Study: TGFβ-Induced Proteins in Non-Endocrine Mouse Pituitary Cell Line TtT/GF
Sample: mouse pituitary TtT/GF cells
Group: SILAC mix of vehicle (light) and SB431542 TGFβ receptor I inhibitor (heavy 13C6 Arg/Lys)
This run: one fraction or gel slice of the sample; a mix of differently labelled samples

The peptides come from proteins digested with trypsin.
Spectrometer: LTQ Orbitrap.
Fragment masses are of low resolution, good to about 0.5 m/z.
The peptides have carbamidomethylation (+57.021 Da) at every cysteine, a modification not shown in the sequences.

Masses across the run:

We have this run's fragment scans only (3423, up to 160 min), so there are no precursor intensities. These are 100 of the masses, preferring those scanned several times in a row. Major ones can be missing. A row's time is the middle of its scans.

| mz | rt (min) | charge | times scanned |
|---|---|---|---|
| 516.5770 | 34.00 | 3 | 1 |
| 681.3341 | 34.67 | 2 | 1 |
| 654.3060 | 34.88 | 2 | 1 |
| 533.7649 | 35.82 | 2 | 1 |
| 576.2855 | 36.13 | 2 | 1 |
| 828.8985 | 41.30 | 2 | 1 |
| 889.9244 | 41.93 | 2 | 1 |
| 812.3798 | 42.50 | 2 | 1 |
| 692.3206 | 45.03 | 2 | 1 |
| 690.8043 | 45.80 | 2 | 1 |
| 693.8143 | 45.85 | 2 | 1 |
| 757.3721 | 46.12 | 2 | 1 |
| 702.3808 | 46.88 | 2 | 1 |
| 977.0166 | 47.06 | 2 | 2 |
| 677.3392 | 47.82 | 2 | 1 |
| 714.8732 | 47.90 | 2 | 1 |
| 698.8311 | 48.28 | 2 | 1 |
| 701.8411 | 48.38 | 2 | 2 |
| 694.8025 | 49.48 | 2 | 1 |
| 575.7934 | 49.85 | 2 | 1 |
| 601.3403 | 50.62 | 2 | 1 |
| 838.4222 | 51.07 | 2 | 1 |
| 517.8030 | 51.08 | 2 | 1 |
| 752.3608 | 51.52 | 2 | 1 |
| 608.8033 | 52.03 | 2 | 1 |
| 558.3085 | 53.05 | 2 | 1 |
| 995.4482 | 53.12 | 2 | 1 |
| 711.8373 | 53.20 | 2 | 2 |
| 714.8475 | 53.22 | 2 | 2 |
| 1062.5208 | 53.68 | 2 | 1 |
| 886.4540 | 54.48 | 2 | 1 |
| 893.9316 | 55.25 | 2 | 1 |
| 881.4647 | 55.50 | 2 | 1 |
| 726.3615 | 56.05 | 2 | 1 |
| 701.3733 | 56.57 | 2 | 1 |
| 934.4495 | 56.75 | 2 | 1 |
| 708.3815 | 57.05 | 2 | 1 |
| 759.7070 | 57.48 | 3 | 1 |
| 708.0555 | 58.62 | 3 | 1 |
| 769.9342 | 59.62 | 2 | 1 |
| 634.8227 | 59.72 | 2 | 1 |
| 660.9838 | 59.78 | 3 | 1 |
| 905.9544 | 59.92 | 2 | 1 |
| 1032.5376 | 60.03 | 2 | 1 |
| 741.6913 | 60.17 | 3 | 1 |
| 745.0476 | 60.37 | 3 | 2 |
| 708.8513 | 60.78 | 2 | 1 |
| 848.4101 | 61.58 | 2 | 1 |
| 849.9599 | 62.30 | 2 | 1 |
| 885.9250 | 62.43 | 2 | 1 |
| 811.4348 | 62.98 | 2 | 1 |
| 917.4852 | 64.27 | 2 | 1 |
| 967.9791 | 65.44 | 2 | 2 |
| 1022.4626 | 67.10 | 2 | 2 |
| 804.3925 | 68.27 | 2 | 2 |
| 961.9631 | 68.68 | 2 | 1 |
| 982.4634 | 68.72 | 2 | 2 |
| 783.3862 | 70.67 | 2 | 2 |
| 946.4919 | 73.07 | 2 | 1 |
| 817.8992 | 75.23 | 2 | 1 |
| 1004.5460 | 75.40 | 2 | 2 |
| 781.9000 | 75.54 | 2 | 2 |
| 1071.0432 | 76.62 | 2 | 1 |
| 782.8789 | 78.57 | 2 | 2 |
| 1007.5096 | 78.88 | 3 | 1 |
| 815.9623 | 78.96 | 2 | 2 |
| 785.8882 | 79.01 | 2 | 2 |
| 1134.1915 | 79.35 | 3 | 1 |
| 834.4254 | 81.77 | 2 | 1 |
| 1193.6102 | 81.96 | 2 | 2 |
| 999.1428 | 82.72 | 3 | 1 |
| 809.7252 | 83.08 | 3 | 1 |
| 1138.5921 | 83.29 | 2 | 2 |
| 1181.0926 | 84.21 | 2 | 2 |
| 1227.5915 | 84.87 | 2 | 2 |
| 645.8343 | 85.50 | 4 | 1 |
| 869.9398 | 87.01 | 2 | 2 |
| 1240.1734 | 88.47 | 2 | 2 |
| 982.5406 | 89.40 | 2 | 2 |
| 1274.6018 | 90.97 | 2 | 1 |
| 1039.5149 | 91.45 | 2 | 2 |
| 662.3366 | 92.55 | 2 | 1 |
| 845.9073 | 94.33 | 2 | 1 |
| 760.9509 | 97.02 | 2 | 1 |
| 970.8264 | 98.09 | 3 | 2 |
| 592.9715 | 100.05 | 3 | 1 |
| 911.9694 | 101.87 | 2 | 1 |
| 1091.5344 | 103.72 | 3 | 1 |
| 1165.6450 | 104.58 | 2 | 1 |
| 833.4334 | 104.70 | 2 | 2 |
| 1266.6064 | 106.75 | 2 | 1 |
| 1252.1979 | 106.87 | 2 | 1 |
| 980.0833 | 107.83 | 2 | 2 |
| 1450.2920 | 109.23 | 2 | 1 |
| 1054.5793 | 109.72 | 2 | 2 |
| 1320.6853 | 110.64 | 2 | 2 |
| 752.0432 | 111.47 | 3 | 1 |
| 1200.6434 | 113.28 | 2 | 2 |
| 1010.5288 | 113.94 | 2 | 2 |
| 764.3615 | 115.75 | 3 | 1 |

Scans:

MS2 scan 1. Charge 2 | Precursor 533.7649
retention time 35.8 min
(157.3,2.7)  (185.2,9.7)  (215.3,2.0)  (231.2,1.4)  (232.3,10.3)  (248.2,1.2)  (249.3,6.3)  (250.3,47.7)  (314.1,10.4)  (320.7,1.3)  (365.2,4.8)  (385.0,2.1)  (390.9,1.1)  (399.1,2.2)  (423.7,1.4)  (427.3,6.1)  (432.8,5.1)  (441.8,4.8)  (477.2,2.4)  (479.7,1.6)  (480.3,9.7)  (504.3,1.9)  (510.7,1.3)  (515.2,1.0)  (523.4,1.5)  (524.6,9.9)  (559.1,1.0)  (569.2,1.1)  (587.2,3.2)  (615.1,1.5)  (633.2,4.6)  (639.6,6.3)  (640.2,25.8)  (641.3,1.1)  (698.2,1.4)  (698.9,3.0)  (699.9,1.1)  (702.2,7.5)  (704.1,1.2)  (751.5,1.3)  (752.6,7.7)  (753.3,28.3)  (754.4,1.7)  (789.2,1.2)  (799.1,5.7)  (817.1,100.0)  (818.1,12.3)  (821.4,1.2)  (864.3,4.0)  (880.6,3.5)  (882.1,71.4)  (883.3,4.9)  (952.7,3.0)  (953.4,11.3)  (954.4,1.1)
Top candidate: IAELCDDPK[Label:13C(6)] (confidence 99%)
Peaks accounted for: b7 at 817.1, y7 at 882.1, y2 at 250.3, y6 at 753.3, y5 at 640.2, b7 iso1 at 818.1, y8 at 953.4, b3 at 314.1, parent-18(2+) at 524.6, b2 at 185.2, y4 at 480.3, b6 at 702.2, b4 at 427.3, b7-18 at 799.1, y7-18(2+) at 432.8, y7 iso1 at 883.3, y3 at 365.2, y7(2+) at 441.8, y7-18 at 864.3, b5 at 587.2, a2 at 157.3, y8(2+) at 477.2, a4 at 399.1, y6 iso1 at 754.4, y8 iso1 at 954.4, y5 iso1 at 641.3

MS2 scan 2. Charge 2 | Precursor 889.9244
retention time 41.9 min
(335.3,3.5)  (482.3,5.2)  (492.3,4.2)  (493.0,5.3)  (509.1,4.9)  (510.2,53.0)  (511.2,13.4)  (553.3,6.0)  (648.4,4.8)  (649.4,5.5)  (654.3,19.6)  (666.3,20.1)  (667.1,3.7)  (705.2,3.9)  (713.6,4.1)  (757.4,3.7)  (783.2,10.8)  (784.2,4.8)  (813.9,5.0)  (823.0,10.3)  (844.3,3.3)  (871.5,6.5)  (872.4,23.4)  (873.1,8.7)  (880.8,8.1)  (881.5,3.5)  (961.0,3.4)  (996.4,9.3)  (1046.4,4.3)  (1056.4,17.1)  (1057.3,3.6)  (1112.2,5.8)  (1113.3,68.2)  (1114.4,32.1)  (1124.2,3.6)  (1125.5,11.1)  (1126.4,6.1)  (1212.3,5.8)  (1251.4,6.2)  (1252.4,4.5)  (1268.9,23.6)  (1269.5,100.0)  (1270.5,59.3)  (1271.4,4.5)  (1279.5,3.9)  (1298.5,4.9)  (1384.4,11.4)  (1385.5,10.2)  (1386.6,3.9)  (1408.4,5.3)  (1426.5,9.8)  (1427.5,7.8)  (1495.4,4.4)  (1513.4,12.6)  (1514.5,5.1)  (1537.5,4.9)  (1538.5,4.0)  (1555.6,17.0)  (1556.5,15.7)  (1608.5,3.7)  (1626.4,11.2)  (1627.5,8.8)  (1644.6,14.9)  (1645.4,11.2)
Top candidate: K[Label:13C(6)]MEDGVGCLETAEEAK[Label:13C(6)] (confidence 99%)
Peaks accounted for: y12 at 1269.5, y10 at 1113.3, y12 iso1 at 1270.5, b4 at 510.2, y10 iso1 at 1114.4, b6 at 666.3, y6 at 654.3, y9 at 1056.4, b14 at 1555.6, b14 iso1 at 1556.5, y15 at 1644.6, b4 iso1 at 511.2, y14 at 1513.4, y13 at 1384.4, b15 at 1626.4, y15 iso1 at 1645.4, b10 at 1125.5, y7 at 783.2, y15(2+) at 823.0, y13 iso1 at 1385.5, b13 at 1426.5, b9 at 996.4, b15 iso1 at 1627.5, parent-18(2+) at 880.8, b13 iso1 at 1427.5, y12-18 at 1251.4, b10 iso1 at 1126.4, y5 at 553.3, b13-18 at 1408.4, b4-17 at 493.0, y14 iso1 at 1514.5, b14-18 at 1537.5, y7 iso1 at 784.2, b4-18 at 492.3, b12-18 at 1279.5, b7-18 at 705.2, y14(2+) at 757.4, b6 iso1 at 667.1, b15-18 at 1608.5, y9 iso1 at 1057.3

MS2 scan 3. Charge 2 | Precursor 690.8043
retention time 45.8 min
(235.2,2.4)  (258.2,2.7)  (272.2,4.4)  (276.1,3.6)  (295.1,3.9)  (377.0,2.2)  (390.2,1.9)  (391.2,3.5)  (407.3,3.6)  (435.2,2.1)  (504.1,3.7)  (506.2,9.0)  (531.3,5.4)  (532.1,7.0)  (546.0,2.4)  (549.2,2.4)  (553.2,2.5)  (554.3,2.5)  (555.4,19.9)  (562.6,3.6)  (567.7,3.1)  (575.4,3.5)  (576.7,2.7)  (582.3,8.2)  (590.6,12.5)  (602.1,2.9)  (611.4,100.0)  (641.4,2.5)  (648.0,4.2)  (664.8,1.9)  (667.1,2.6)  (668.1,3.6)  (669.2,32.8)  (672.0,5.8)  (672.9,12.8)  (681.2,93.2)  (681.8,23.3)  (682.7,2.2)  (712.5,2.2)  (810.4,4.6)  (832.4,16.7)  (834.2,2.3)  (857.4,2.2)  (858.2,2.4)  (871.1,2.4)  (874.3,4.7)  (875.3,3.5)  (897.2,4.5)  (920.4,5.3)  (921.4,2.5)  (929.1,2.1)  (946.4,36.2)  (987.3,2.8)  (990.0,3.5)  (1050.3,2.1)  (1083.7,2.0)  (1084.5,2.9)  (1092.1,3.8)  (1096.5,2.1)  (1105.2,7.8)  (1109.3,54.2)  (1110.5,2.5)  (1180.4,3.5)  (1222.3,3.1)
Top candidate: TGLYNYYDDEK (confidence 99%)
Peaks accounted for: y8 at 1109.3, y7 at 946.4, y5 at 669.2, parent-18(2+) at 681.8, y8(2+) at 555.4, y6 at 832.4, y4 at 506.2, b5-17 at 532.1, b5-18 at 531.3, b3 at 272.2, a4 at 407.3, y2 at 276.1, y3 at 391.2, y2-18 at 258.2, y8 iso1 at 1110.5, b5 at 549.2, b7-18 at 857.4, b6 at 712.5, b4 at 435.2

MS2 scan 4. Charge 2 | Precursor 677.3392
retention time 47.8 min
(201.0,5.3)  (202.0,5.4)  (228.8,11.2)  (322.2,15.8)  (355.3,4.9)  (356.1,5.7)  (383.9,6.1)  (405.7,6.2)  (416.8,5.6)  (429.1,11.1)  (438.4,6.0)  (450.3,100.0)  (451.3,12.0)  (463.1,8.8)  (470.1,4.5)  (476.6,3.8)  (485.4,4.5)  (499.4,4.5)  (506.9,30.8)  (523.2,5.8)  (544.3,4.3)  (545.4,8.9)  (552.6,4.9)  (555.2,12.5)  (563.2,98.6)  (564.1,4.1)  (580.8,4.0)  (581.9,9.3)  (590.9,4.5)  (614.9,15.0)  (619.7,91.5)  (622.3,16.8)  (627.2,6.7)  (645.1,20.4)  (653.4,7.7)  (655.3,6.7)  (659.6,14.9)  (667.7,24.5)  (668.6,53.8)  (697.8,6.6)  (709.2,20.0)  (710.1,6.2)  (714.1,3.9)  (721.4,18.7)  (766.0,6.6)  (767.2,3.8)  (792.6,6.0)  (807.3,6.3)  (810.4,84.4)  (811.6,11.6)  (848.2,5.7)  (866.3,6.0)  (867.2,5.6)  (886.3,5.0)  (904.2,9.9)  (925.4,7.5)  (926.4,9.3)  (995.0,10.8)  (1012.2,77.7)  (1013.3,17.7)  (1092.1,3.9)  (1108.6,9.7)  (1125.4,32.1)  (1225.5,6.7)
Top candidate: DIISDTSGDFRK (confidence 99%)
Peaks accounted for: y3 at 450.3, y10(2+) at 563.2, y11(2+) at 619.7, y7 at 810.4, y9 at 1012.2, parent-18(2+) at 668.6, y10 at 1125.4, y9(2+) at 506.9, b6 at 645.1, y6 at 709.2, y9 iso1 at 1013.3, y5 at 622.3, y3 iso1 at 451.3, b2 at 228.8, b4 at 429.1, b9 at 904.2, y8(2+) at 463.1, y8 at 925.4, b6-18 at 627.2, y7(2+) at 405.7, y6 iso1 at 710.1, a2 at 201.0, b9-18 at 886.3, b5 at 544.3, b7-18 at 714.1

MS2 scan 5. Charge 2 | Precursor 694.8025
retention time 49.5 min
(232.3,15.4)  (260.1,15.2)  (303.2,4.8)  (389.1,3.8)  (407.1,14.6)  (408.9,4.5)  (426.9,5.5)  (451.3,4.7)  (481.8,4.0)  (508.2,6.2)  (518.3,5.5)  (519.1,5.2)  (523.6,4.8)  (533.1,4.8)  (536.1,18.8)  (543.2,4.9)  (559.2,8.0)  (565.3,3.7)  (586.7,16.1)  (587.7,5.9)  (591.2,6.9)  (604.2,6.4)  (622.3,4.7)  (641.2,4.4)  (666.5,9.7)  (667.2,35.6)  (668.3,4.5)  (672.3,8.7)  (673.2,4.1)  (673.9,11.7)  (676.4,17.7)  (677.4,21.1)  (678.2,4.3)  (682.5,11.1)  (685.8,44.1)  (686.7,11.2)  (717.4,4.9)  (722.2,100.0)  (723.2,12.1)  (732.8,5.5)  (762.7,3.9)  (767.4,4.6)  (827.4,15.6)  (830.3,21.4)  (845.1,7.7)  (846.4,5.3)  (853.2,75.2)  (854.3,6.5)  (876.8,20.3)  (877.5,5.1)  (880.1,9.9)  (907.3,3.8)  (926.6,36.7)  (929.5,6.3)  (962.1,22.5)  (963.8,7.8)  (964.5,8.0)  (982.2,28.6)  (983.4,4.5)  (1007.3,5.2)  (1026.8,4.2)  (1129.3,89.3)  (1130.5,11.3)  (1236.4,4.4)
Top candidate: CVFEMPNENDK[Label:13C(6)] (confidence 99%)
Peaks accounted for: y6 at 722.2, y9 at 1129.3, y7 at 853.2, parent-18(2+) at 685.8, b5 at 667.2, y8 at 982.2, b4 at 536.1, b3 at 407.1, y6 iso1 at 723.2, y9 iso1 at 1130.5, y7 iso1 at 854.3, a4 at 508.2, b8 at 1007.3, b5 iso1 at 668.3, y8 iso1 at 983.4, b10 at 1236.4, b3-18 at 389.1

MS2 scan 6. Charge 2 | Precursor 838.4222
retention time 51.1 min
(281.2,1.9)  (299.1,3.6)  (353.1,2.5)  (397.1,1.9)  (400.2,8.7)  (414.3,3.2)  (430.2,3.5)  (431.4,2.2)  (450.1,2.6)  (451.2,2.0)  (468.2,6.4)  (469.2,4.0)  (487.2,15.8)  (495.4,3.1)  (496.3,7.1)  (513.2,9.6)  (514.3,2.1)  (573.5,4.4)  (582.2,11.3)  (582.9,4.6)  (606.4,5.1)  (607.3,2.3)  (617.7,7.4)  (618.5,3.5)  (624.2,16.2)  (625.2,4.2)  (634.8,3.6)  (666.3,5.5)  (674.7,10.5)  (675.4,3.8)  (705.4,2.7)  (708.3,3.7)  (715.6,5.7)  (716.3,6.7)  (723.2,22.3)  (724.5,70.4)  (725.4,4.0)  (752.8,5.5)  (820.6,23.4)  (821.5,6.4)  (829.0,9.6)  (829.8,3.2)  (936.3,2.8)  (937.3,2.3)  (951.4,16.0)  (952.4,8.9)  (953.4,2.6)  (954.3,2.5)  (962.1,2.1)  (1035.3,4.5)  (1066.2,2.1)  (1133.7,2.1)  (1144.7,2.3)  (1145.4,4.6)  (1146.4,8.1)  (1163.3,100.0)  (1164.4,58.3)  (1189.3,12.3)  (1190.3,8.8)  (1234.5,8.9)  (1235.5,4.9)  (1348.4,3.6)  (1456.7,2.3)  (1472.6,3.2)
Top candidate: LDVNAPDIDVHGPEGK (confidence 99%)
Peaks accounted for: y11 at 1163.3, y14(2+) at 724.5, y11 iso1 at 1164.4, y7 at 723.2, y6 at 624.2, y9 at 951.4, y5 at 487.2, b11 at 1189.3, a6 or y11(2+) at 582.2, y13(2+) at 674.7, b5 at 513.2, parent-18(2+) at 829.0, y9 iso1 at 952.4, y12 at 1234.5, b11 iso1 at 1190.3, y11-17 at 1146.4, y12(2+) at 617.7, b5-17 at 496.3, y12 iso1 at 1235.5, y11-18 at 1145.4, b10-17 at 1035.3, y6 iso1 at 625.2, b7-17 at 708.3, y13 at 1348.4, y4 at 430.2, a4 at 414.3, b14 at 1472.6, b9-17 at 936.3, y7-18 at 705.4, b5 iso1 at 514.3

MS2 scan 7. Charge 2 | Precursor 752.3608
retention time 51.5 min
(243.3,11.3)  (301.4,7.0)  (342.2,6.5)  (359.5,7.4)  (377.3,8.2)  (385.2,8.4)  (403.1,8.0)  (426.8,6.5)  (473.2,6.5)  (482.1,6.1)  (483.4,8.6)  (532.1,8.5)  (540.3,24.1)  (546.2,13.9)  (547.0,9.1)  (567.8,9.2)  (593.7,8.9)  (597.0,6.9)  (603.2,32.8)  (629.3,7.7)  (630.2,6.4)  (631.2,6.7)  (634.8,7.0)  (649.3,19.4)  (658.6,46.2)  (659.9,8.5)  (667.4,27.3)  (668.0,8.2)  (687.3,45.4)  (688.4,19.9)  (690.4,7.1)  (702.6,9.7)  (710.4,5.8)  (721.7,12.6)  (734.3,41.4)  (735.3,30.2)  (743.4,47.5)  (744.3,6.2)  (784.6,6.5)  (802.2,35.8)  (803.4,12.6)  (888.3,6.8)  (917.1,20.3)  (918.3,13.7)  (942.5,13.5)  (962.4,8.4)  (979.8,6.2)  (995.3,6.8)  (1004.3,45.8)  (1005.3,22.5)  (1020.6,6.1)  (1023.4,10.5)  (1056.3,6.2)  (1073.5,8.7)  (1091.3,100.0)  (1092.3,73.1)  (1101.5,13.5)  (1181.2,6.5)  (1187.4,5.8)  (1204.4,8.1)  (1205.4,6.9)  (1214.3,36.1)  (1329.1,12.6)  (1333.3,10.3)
Top candidate: VAELSSDDFHLDR (confidence 99%)
Peaks accounted for: y9 at 1091.3, y9 iso1 at 1092.3, parent-18(2+) at 743.4, y8 at 1004.3, y5 at 687.3, b11 at 1214.3, y6 at 802.2, y10(2+) at 603.2, y11(2+) at 667.4, y4 at 540.3, y8 iso1 at 1005.3, y7 at 917.1, y5 iso1 at 688.4, y9(2+) at 546.2, y7 iso1 at 918.3, b10 at 1101.5, y6 iso1 at 803.4, y11 at 1333.3, y10-18(2+) at 593.7, a4 or y3-18 at 385.2, y10 at 1204.4, y3 at 403.1, y10 iso1 at 1205.4, b5-18 at 482.1, y10-17 at 1187.4

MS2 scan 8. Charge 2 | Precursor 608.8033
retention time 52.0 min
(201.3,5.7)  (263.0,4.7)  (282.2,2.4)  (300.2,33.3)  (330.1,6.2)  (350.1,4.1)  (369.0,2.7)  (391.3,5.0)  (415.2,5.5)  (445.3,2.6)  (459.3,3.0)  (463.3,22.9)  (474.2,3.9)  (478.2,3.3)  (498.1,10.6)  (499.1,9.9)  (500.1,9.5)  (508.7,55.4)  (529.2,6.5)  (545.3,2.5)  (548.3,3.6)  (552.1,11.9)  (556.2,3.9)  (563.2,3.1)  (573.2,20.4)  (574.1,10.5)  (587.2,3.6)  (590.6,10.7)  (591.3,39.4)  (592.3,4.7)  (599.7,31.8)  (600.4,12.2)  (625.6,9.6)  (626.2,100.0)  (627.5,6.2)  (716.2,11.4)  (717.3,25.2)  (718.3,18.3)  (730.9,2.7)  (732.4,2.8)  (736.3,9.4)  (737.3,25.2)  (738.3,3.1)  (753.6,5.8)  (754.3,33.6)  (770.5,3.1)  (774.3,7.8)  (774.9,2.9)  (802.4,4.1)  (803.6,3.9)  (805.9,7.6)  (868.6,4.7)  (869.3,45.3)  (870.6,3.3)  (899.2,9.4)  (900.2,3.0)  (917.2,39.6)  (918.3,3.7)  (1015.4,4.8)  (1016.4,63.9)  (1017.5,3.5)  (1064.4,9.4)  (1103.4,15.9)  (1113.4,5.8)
Top candidate: LSFDQPNDFK[Label:13C(6)] (confidence 99%)
Peaks accounted for: y5 at 626.2, y8 at 1016.4, y8(2+) at 508.7, y7 at 869.3, b8 at 917.2, b5 at 591.3, y6 at 754.3, y2 at 300.2, parent-18(2+) at 599.7, y6-17 at 737.3, b4 at 463.3, b5-18 at 573.2, y9 at 1103.4, y9(2+) at 552.1, b9 at 1064.4, b8-18 at 899.2, y6-18 at 736.3, a7 at 774.3, y4 at 529.2, b3-18 at 330.1, y3 at 415.2, b5 iso1 at 592.3, b7 at 802.4, b8 iso1 at 918.3, y8 iso1 at 1017.5, a5 at 563.2, y6-17 iso1 at 738.3, b4-18 at 445.3

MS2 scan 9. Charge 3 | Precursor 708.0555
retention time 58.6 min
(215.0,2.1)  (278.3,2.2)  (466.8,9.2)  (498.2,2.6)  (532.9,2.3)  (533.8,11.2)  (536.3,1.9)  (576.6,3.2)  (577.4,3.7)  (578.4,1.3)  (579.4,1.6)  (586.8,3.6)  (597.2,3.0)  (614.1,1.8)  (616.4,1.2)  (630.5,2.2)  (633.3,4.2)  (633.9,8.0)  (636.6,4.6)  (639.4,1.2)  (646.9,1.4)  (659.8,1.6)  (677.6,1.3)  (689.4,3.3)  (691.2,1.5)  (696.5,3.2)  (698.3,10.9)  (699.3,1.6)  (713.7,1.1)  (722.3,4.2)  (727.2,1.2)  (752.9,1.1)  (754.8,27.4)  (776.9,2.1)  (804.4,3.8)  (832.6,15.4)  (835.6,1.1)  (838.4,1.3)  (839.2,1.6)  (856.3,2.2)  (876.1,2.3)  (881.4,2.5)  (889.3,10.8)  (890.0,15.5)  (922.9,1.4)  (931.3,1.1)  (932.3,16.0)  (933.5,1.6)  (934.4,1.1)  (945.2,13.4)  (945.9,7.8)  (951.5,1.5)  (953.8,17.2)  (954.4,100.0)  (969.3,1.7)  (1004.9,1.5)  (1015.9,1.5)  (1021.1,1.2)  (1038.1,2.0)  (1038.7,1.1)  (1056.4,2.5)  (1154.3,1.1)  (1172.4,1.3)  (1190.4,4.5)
Top candidate: TLENGVLELSK[Label:13C(6)]PLGEEEPR[Label:13C(6)] (confidence 99%)
Peaks accounted for: y17(2+) at 954.4, y13(2+) at 754.8, y8 at 932.3, y16(2+) at 890.0, y15(2+) at 832.6, y9(2+) at 533.8, y12(2+) at 698.3, y8(2+) at 466.8, y11(2+) at 633.9, b11 at 1190.4, y6 at 722.3, y14(2+) at 804.4, y10(2+) at 577.4, b11-18(2+) at 586.8, y12-18(2+) at 689.4, b6-17 at 597.2, b10 at 1056.4, y2 at 278.3, b8 at 856.3, b2 at 215.0, y8 iso1 at 933.5

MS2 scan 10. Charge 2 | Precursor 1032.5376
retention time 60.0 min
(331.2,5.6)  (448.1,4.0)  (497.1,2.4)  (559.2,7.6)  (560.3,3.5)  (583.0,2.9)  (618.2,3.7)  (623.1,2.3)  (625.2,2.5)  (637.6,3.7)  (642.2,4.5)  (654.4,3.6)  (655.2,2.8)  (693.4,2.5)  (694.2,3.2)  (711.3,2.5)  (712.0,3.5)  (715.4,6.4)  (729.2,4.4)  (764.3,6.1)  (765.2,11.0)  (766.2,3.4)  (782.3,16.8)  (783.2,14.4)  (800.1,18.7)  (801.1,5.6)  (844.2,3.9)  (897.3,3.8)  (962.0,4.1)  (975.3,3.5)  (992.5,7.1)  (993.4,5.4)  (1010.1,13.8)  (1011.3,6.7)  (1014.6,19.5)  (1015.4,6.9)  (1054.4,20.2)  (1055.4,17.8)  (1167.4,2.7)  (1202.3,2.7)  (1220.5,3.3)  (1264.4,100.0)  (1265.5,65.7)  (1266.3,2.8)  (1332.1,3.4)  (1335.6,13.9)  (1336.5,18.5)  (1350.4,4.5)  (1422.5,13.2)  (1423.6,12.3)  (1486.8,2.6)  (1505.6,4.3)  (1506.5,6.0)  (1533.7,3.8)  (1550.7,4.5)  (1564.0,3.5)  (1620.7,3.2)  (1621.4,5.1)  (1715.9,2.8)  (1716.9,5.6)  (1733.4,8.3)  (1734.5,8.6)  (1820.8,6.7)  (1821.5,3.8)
Top candidate: AAENGAQSAPLPLEGVDISPK (confidence 99%)
Peaks accounted for: y12 at 1264.4, y12 iso1 at 1265.5, y10 at 1054.4, b9 at 800.1, b9-18 at 782.3, y13 at 1335.6, b11 at 1010.1, y14 at 1422.5, y14 iso1 at 1423.6, b18 iso1 at 1734.5, b18 at 1733.4, y5 at 559.2, b11-18 at 992.5, b19 at 1820.8, b11 iso1 at 1011.3, y7 at 715.4, b9 iso1 at 801.1, b7 at 642.2, y15 at 1550.7, b8 at 729.2, b16 at 1505.6, y8 at 844.2, y15-17 at 1533.7, b10 at 897.3, y5 iso1 at 560.3, b13 at 1220.5, b17 at 1620.7, b13-18 at 1202.3, y11 at 1167.4, b7-17 at 625.2, b8-18 at 711.3, b6-17 at 497.1

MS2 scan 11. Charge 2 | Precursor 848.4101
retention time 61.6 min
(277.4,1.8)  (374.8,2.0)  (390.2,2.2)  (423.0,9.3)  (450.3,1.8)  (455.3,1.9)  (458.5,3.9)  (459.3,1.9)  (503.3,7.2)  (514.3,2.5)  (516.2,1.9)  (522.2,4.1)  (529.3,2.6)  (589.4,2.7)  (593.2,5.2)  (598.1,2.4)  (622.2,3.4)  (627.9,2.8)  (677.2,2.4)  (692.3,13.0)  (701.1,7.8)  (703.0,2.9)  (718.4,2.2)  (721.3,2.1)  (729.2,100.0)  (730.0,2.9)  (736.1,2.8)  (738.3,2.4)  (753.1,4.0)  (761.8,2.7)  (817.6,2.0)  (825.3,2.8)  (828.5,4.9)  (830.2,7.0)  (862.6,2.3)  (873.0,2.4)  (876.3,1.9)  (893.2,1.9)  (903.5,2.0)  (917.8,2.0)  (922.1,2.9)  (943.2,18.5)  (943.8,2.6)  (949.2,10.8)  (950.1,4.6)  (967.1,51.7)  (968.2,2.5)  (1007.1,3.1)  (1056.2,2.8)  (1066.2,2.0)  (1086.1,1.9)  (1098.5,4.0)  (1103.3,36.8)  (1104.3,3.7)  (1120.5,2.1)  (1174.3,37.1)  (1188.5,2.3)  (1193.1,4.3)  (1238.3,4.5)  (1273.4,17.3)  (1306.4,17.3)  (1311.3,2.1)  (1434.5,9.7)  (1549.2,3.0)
Top candidate: FFQVACDVPELQDK (confidence 99%)
Peaks accounted for: y6 at 729.2, b8 at 967.1, y10 at 1174.3, y9 at 1103.3, y8 at 943.2, b11 at 1306.4, y11 at 1273.4, y12-18(2+) at 692.3, b8-18 at 949.2, b12 at 1434.5, b3 at 423.0, y12(2+) at 701.1, y4 at 503.3, b5 at 593.2, y7 at 828.5, b4 at 522.2, b6 at 753.1, y9 iso1 at 1104.3, b6-17 at 736.1, b8 iso1 at 968.2, y3 at 390.2

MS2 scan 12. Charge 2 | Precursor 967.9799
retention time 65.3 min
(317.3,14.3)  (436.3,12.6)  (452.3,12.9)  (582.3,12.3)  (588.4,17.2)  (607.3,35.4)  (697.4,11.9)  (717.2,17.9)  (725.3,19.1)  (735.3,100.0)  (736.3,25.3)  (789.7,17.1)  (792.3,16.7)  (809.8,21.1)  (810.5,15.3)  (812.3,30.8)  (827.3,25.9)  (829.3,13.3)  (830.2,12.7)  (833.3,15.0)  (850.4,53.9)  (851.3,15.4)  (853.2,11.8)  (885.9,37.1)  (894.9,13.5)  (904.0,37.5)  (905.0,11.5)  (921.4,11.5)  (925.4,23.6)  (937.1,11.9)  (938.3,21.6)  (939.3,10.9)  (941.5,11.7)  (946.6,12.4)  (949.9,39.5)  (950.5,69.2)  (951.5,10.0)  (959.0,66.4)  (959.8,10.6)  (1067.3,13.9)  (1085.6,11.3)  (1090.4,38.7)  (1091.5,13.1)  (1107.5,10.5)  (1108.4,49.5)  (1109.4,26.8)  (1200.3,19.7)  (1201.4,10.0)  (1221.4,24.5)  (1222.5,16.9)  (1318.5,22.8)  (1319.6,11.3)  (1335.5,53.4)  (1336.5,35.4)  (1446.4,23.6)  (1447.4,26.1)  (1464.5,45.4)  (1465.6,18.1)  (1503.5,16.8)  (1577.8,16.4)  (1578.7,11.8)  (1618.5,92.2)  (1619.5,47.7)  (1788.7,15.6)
Top candidate: AGTQIENIEEDFRDGLK (confidence 99%)
Peaks accounted for: y6 at 735.3, b14 at 1618.5, parent-18(2+) at 959.0, y7 at 850.4, y11 at 1335.5, y9 at 1108.4, b14 iso1 at 1619.5, y12 at 1464.5, y15(2+) at 904.0, y11 iso1 at 1336.5, y9 iso1 at 1109.4, y12-17 at 1447.4, b8 at 827.3, y6 iso1 at 736.3, y10 at 1221.4, y11-17 at 1318.5, b9-18 at 938.3, b14(2+) at 809.8, b11 at 1200.3, y12 iso1 at 1465.6, y6-18 at 717.2, y10 iso1 at 1222.5, b13 at 1503.5, b16 at 1788.7, y7 iso1 at 851.3, y7-17 at 833.3, b10-18 at 1067.3, b16(2+) or y15-18(2+) at 894.9, b6-18 at 582.3, y11-17 iso1 at 1319.6, b11 iso1 at 1201.4

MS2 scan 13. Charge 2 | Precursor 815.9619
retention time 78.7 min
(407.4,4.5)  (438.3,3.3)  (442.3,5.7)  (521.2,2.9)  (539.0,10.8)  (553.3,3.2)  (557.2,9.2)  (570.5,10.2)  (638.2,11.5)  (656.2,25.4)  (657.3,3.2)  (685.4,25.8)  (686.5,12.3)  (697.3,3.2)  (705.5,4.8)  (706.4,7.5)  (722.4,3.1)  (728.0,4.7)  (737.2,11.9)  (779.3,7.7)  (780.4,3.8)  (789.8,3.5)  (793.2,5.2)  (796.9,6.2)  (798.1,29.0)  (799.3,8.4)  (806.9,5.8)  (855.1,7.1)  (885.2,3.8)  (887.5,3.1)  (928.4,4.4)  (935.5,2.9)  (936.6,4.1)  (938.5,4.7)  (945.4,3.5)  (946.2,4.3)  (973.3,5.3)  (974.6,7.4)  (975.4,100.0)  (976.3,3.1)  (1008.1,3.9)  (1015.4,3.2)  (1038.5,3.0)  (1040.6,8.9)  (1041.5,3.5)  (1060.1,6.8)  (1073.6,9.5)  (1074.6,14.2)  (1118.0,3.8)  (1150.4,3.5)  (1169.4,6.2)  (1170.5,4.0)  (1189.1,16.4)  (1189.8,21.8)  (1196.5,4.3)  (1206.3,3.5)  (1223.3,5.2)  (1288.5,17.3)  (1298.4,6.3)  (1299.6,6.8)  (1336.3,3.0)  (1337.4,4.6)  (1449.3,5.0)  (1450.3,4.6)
Top candidate: TGAIVDVPVGEELLGR[Label:13C(6)] (confidence 99%)
Peaks accounted for: y9 at 975.4, b7 at 656.2, y11 at 1189.8, y12 at 1288.5, y10 at 1074.6, y14(2+) at 737.2, b7-18 at 638.2, b6-18 at 539.0, b6 at 557.2, y7 at 779.3, parent-18(2+) at 806.9, b5 at 442.3, y7 iso1 at 780.4, b7 iso1 at 657.3, y9 iso1 at 976.3, y6 at 722.4, b11 at 1038.5

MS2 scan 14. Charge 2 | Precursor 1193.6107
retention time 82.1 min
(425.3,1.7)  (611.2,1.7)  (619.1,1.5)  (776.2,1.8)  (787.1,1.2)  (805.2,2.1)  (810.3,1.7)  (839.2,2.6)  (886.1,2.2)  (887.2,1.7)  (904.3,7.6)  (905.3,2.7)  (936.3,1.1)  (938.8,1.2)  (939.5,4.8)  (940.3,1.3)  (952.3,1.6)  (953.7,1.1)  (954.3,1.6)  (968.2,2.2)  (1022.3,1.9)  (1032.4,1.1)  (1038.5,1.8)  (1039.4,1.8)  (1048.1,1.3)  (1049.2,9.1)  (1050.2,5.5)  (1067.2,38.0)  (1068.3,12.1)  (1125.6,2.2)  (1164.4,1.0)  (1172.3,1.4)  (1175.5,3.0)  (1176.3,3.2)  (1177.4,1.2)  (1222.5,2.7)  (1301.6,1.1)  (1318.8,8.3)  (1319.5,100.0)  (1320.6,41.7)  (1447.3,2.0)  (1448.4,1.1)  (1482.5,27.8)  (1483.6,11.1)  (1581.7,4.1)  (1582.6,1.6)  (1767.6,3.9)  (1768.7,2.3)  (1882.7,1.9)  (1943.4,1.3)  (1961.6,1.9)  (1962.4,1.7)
Top candidate: YQVLDGEVYPPSVEQASVLMR[Label:13C(6)] (confidence 99%)
Peaks accounted for: y12 at 1319.5, y12 iso1 at 1320.6, b9 at 1067.2, y13 at 1482.5, b9 iso1 at 1068.3, y13 iso1 at 1483.6, b9-18 at 1049.2, b8 at 904.3, y8 at 939.5, y14 at 1581.7, y16 at 1767.6, b8 iso1 at 905.3, y11 at 1222.5, y16 iso1 at 1768.7, y10 at 1125.6, b8-18 at 886.1, b7 at 805.2, y5 at 611.2, y14 iso1 at 1582.6, y8 iso1 at 940.3, b10 at 1164.4

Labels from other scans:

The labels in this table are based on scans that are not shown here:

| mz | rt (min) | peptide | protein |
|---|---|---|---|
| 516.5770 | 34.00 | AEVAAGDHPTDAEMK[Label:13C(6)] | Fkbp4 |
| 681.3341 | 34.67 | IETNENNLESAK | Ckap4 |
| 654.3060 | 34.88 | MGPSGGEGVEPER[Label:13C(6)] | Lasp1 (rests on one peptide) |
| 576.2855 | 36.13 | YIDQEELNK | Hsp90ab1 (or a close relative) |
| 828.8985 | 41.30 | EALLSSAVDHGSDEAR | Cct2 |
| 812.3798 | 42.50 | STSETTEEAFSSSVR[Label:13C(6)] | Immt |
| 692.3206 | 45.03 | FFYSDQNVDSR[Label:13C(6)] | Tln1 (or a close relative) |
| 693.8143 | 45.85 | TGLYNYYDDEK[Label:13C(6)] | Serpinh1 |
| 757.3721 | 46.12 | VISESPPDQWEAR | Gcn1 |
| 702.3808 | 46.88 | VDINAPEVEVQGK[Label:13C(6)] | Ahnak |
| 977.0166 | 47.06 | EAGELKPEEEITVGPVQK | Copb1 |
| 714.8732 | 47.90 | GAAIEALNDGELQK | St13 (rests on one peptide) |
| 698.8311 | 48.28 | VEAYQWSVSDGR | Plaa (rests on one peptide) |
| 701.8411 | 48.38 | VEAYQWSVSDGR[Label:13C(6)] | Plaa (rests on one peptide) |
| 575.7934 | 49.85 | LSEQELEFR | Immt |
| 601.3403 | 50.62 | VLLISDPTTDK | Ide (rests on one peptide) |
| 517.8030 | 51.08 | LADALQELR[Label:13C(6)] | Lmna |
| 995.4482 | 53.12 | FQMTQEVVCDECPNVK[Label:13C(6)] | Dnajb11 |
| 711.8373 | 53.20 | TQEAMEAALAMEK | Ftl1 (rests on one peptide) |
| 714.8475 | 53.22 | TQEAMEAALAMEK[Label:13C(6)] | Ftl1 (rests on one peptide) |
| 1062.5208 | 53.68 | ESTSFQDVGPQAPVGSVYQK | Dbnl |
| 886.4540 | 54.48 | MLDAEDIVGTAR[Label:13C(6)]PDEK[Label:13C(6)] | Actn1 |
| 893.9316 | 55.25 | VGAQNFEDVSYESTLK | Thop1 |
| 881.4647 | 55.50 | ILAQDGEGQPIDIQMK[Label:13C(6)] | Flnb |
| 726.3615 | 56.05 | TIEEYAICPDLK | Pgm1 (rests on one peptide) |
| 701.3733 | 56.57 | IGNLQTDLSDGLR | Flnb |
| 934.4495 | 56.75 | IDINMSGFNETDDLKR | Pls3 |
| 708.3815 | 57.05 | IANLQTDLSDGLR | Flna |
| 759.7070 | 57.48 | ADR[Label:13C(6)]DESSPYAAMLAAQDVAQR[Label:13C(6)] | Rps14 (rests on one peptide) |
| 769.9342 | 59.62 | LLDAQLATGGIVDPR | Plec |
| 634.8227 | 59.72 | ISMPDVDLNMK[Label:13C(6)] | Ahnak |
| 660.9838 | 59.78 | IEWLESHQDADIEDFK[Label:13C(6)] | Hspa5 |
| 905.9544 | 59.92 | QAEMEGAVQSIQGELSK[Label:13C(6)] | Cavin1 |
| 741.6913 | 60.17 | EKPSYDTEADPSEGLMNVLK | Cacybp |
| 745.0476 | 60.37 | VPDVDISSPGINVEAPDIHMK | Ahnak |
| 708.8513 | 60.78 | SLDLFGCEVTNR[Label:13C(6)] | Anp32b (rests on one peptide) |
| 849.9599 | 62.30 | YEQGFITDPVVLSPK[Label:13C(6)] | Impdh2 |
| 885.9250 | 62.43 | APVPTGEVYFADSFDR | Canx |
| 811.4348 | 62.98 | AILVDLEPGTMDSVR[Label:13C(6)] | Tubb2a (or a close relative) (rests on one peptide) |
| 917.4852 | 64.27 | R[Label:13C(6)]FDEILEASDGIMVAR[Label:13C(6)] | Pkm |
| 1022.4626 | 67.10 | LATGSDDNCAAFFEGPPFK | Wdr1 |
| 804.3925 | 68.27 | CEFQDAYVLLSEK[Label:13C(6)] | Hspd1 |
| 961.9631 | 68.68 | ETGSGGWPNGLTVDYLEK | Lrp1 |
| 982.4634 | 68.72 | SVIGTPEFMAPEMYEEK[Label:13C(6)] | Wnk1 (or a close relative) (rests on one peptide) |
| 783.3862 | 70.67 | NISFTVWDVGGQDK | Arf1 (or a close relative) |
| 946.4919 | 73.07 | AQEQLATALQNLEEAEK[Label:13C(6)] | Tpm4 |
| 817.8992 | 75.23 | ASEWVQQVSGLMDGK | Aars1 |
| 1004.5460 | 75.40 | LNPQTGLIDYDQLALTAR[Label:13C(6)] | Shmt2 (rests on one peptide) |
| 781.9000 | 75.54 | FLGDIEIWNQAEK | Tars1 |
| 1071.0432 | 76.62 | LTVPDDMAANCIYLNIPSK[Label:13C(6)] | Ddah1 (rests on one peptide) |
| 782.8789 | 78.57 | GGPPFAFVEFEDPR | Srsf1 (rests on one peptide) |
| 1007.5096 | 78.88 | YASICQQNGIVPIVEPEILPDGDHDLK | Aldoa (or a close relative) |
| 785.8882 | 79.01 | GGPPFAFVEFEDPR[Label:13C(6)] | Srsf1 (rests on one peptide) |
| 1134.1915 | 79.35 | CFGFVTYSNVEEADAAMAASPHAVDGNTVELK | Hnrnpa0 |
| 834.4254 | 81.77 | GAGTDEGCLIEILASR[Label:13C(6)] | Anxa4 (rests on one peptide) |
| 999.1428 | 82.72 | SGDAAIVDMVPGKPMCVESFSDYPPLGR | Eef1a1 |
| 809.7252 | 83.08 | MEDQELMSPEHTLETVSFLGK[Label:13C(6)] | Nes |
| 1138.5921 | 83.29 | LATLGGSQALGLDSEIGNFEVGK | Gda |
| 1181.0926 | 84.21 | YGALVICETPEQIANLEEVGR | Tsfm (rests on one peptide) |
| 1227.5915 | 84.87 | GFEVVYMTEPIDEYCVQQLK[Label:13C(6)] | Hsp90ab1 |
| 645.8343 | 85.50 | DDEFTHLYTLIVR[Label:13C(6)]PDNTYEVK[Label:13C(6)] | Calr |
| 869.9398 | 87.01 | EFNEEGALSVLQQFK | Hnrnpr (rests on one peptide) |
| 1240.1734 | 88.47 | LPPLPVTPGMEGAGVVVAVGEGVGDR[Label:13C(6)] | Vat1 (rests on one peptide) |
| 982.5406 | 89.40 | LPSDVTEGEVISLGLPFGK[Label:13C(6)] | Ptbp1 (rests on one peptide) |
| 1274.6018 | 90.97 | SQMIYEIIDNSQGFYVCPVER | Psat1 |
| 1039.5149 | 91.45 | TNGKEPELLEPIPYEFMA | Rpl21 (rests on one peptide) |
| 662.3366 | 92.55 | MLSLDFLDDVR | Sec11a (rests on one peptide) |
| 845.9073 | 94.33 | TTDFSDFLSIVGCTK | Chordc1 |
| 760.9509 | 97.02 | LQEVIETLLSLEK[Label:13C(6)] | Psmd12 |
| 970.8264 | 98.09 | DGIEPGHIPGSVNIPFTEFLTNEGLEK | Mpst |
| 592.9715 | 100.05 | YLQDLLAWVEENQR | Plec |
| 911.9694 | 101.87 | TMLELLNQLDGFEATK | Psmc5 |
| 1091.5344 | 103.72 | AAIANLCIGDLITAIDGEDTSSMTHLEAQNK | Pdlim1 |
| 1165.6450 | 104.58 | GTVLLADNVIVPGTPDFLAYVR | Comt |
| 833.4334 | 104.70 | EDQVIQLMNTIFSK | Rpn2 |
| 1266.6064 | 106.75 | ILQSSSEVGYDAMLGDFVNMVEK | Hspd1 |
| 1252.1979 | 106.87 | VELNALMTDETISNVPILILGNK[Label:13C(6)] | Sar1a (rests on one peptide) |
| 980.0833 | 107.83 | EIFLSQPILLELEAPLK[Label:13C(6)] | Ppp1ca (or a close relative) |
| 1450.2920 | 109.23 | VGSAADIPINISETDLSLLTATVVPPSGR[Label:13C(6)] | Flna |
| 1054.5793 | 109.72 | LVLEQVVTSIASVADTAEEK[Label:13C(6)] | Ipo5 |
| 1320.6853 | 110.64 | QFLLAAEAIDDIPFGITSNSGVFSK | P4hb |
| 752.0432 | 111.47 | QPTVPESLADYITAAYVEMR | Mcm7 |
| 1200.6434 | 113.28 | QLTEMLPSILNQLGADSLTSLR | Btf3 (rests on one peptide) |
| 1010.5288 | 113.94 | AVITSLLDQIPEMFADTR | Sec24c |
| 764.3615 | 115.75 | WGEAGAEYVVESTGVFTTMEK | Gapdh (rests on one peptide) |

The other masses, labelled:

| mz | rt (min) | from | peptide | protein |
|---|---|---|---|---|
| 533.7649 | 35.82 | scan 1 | IAELCDDPK[Label:13C(6)] | Vcl |
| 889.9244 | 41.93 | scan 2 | K[Label:13C(6)]MEDGVGCLETAEEAK[Label:13C(6)] | Myh9 |
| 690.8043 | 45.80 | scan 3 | TGLYNYYDDEK | Serpinh1 |
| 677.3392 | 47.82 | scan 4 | DIISDTSGDFRK | Anxa2 |
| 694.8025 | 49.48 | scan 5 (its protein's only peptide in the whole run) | CVFEMPNENDK[Label:13C(6)] | Vapa (rests on one peptide) |
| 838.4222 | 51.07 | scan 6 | LDVNAPDIDVHGPEGK | Ahnak |
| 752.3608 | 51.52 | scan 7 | VAELSSDDFHLDR | Glg1 |
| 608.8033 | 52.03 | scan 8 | LSFDQPNDFK[Label:13C(6)] | Hspg2 |
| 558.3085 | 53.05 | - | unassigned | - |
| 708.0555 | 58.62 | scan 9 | TLENGVLELSK[Label:13C(6)]PLGEEEPR[Label:13C(6)] | Nes |
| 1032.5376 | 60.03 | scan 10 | AAENGAQSAPLPLEGVDISPK | Fkbp4 |
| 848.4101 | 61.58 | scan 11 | FFQVACDVPELQDK | Iqgap1 |
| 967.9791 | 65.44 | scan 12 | AGTQIENIEEDFRDGLK | Actn1 |
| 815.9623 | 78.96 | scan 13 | TGAIVDVPVGEELLGR[Label:13C(6)] | Atp5f1a |
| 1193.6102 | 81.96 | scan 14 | YQVLDGEVYPPSVEQASVLMR[Label:13C(6)] | Ptgs1 |

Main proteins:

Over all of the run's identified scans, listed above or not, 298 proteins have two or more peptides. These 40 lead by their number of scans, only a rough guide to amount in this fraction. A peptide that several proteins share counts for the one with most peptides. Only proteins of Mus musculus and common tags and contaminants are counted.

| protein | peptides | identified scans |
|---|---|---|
| Pyruvate kinase PKM (Pkm, P52480) | 7 | 159 |
| Actin, cytoplasmic 2 (Actg1, P63260) (or a close relative) | 4 | 157 |
| Vimentin (Vim, P20152) | 10 | 74 |
| AHNAK nucleoprotein (Ahnak, E9Q616) | 31 | 54 |
| Plectin (Plec, Q9QXS1) | 31 | 52 |
| Alpha-enolase (Eno1, P17182) | 4 | 51 |
| Myosin-9 (Myh9, Q8VDD5) | 21 | 42 |
| Annexin A2 (Anxa2, P07356) | 4 | 32 |
| Elongation factor 2 (Eef2, P58252) | 6 | 29 |
| Elongation factor 1-alpha 1 (Eef1a1, P10126) | 3 | 28 |
| Filamin-A (Flna, Q8BTM8) | 14 | 26 |
| Protein disulfide-isomerase (P4hb, P09103) | 5 | 20 |
| Nestin (Nes, Q6P5H2) | 11 | 19 |
| Phosphoglycerate kinase 1 (Pgk1, P09411) | 3 | 19 |
| Heterogeneous nuclear ribonucleoprotein A1 (Hnrnpa1, P49312) | 3 | 19 |
| Alpha-actinin-1 (Actn1, Q7TPR4) | 9 | 18 |
| Alpha-actinin-4 (Actn4, P57780) | 10 | 17 |
| 60 kDa heat shock protein, mitochondrial (Hspd1, P63038) | 7 | 17 |
| Transitional endoplasmic reticulum ATPase (Vcp, Q01853) | 6 | 16 |
| Importin-5 (Ipo5, Q8BKC5) | 7 | 15 |
| Fibronectin (Fn1, P11276) | 7 | 15 |
| Annexin A1 (Anxa1, P10107) | 5 | 15 |
| Spectrin alpha chain, non-erythrocytic 1 (Sptan1, P16546) | 10 | 14 |
| Vinculin (Vcl, Q64727) | 8 | 14 |
| Prelamin-A/C (Lmna, P48678) | 7 | 14 |
| Heat shock protein HSP 90-beta (Hsp90ab1, P11499) | 7 | 14 |
| Protein disulfide-isomerase A3 (Pdia3, P27773) | 3 | 14 |
| Talin-1 (Tln1, P26039) | 10 | 12 |
| Spectrin beta chain, non-erythrocytic 1 (Sptbn1, Q62261) | 7 | 12 |
| Ras GTPase-activating-like protein IQGAP1 (Iqgap1, Q9JKF1) | 8 | 11 |
| Cytoplasmic dynein 1 heavy chain 1 (Dync1h1, Q9JHU4) | 6 | 11 |
| Plastin-3 (Pls3, Q99K51) | 6 | 11 |
| ATP synthase F(1) complex subunit alpha, mitochondrial (Atp5f1a, Q03265) | 4 | 11 |
| 14-3-3 protein zeta/delta (Ywhaz, P63101) | 2 | 10 |
| Utrophin (Utrn, E9Q6R7) | 7 | 9 |
| Prolow-density lipoprotein receptor-related protein 1 (Lrp1, Q91ZX7) | 6 | 9 |
| Lamin-B1 (Lmnb1, P14733) | 5 | 9 |
| Heat shock protein 105 kDa (Hsph1, Q61699) | 4 | 9 |
| Moesin (Msn, P26041) | 4 | 9 |
| Caveolae-associated protein 1 (Cavin1, O54724) | 3 | 9 |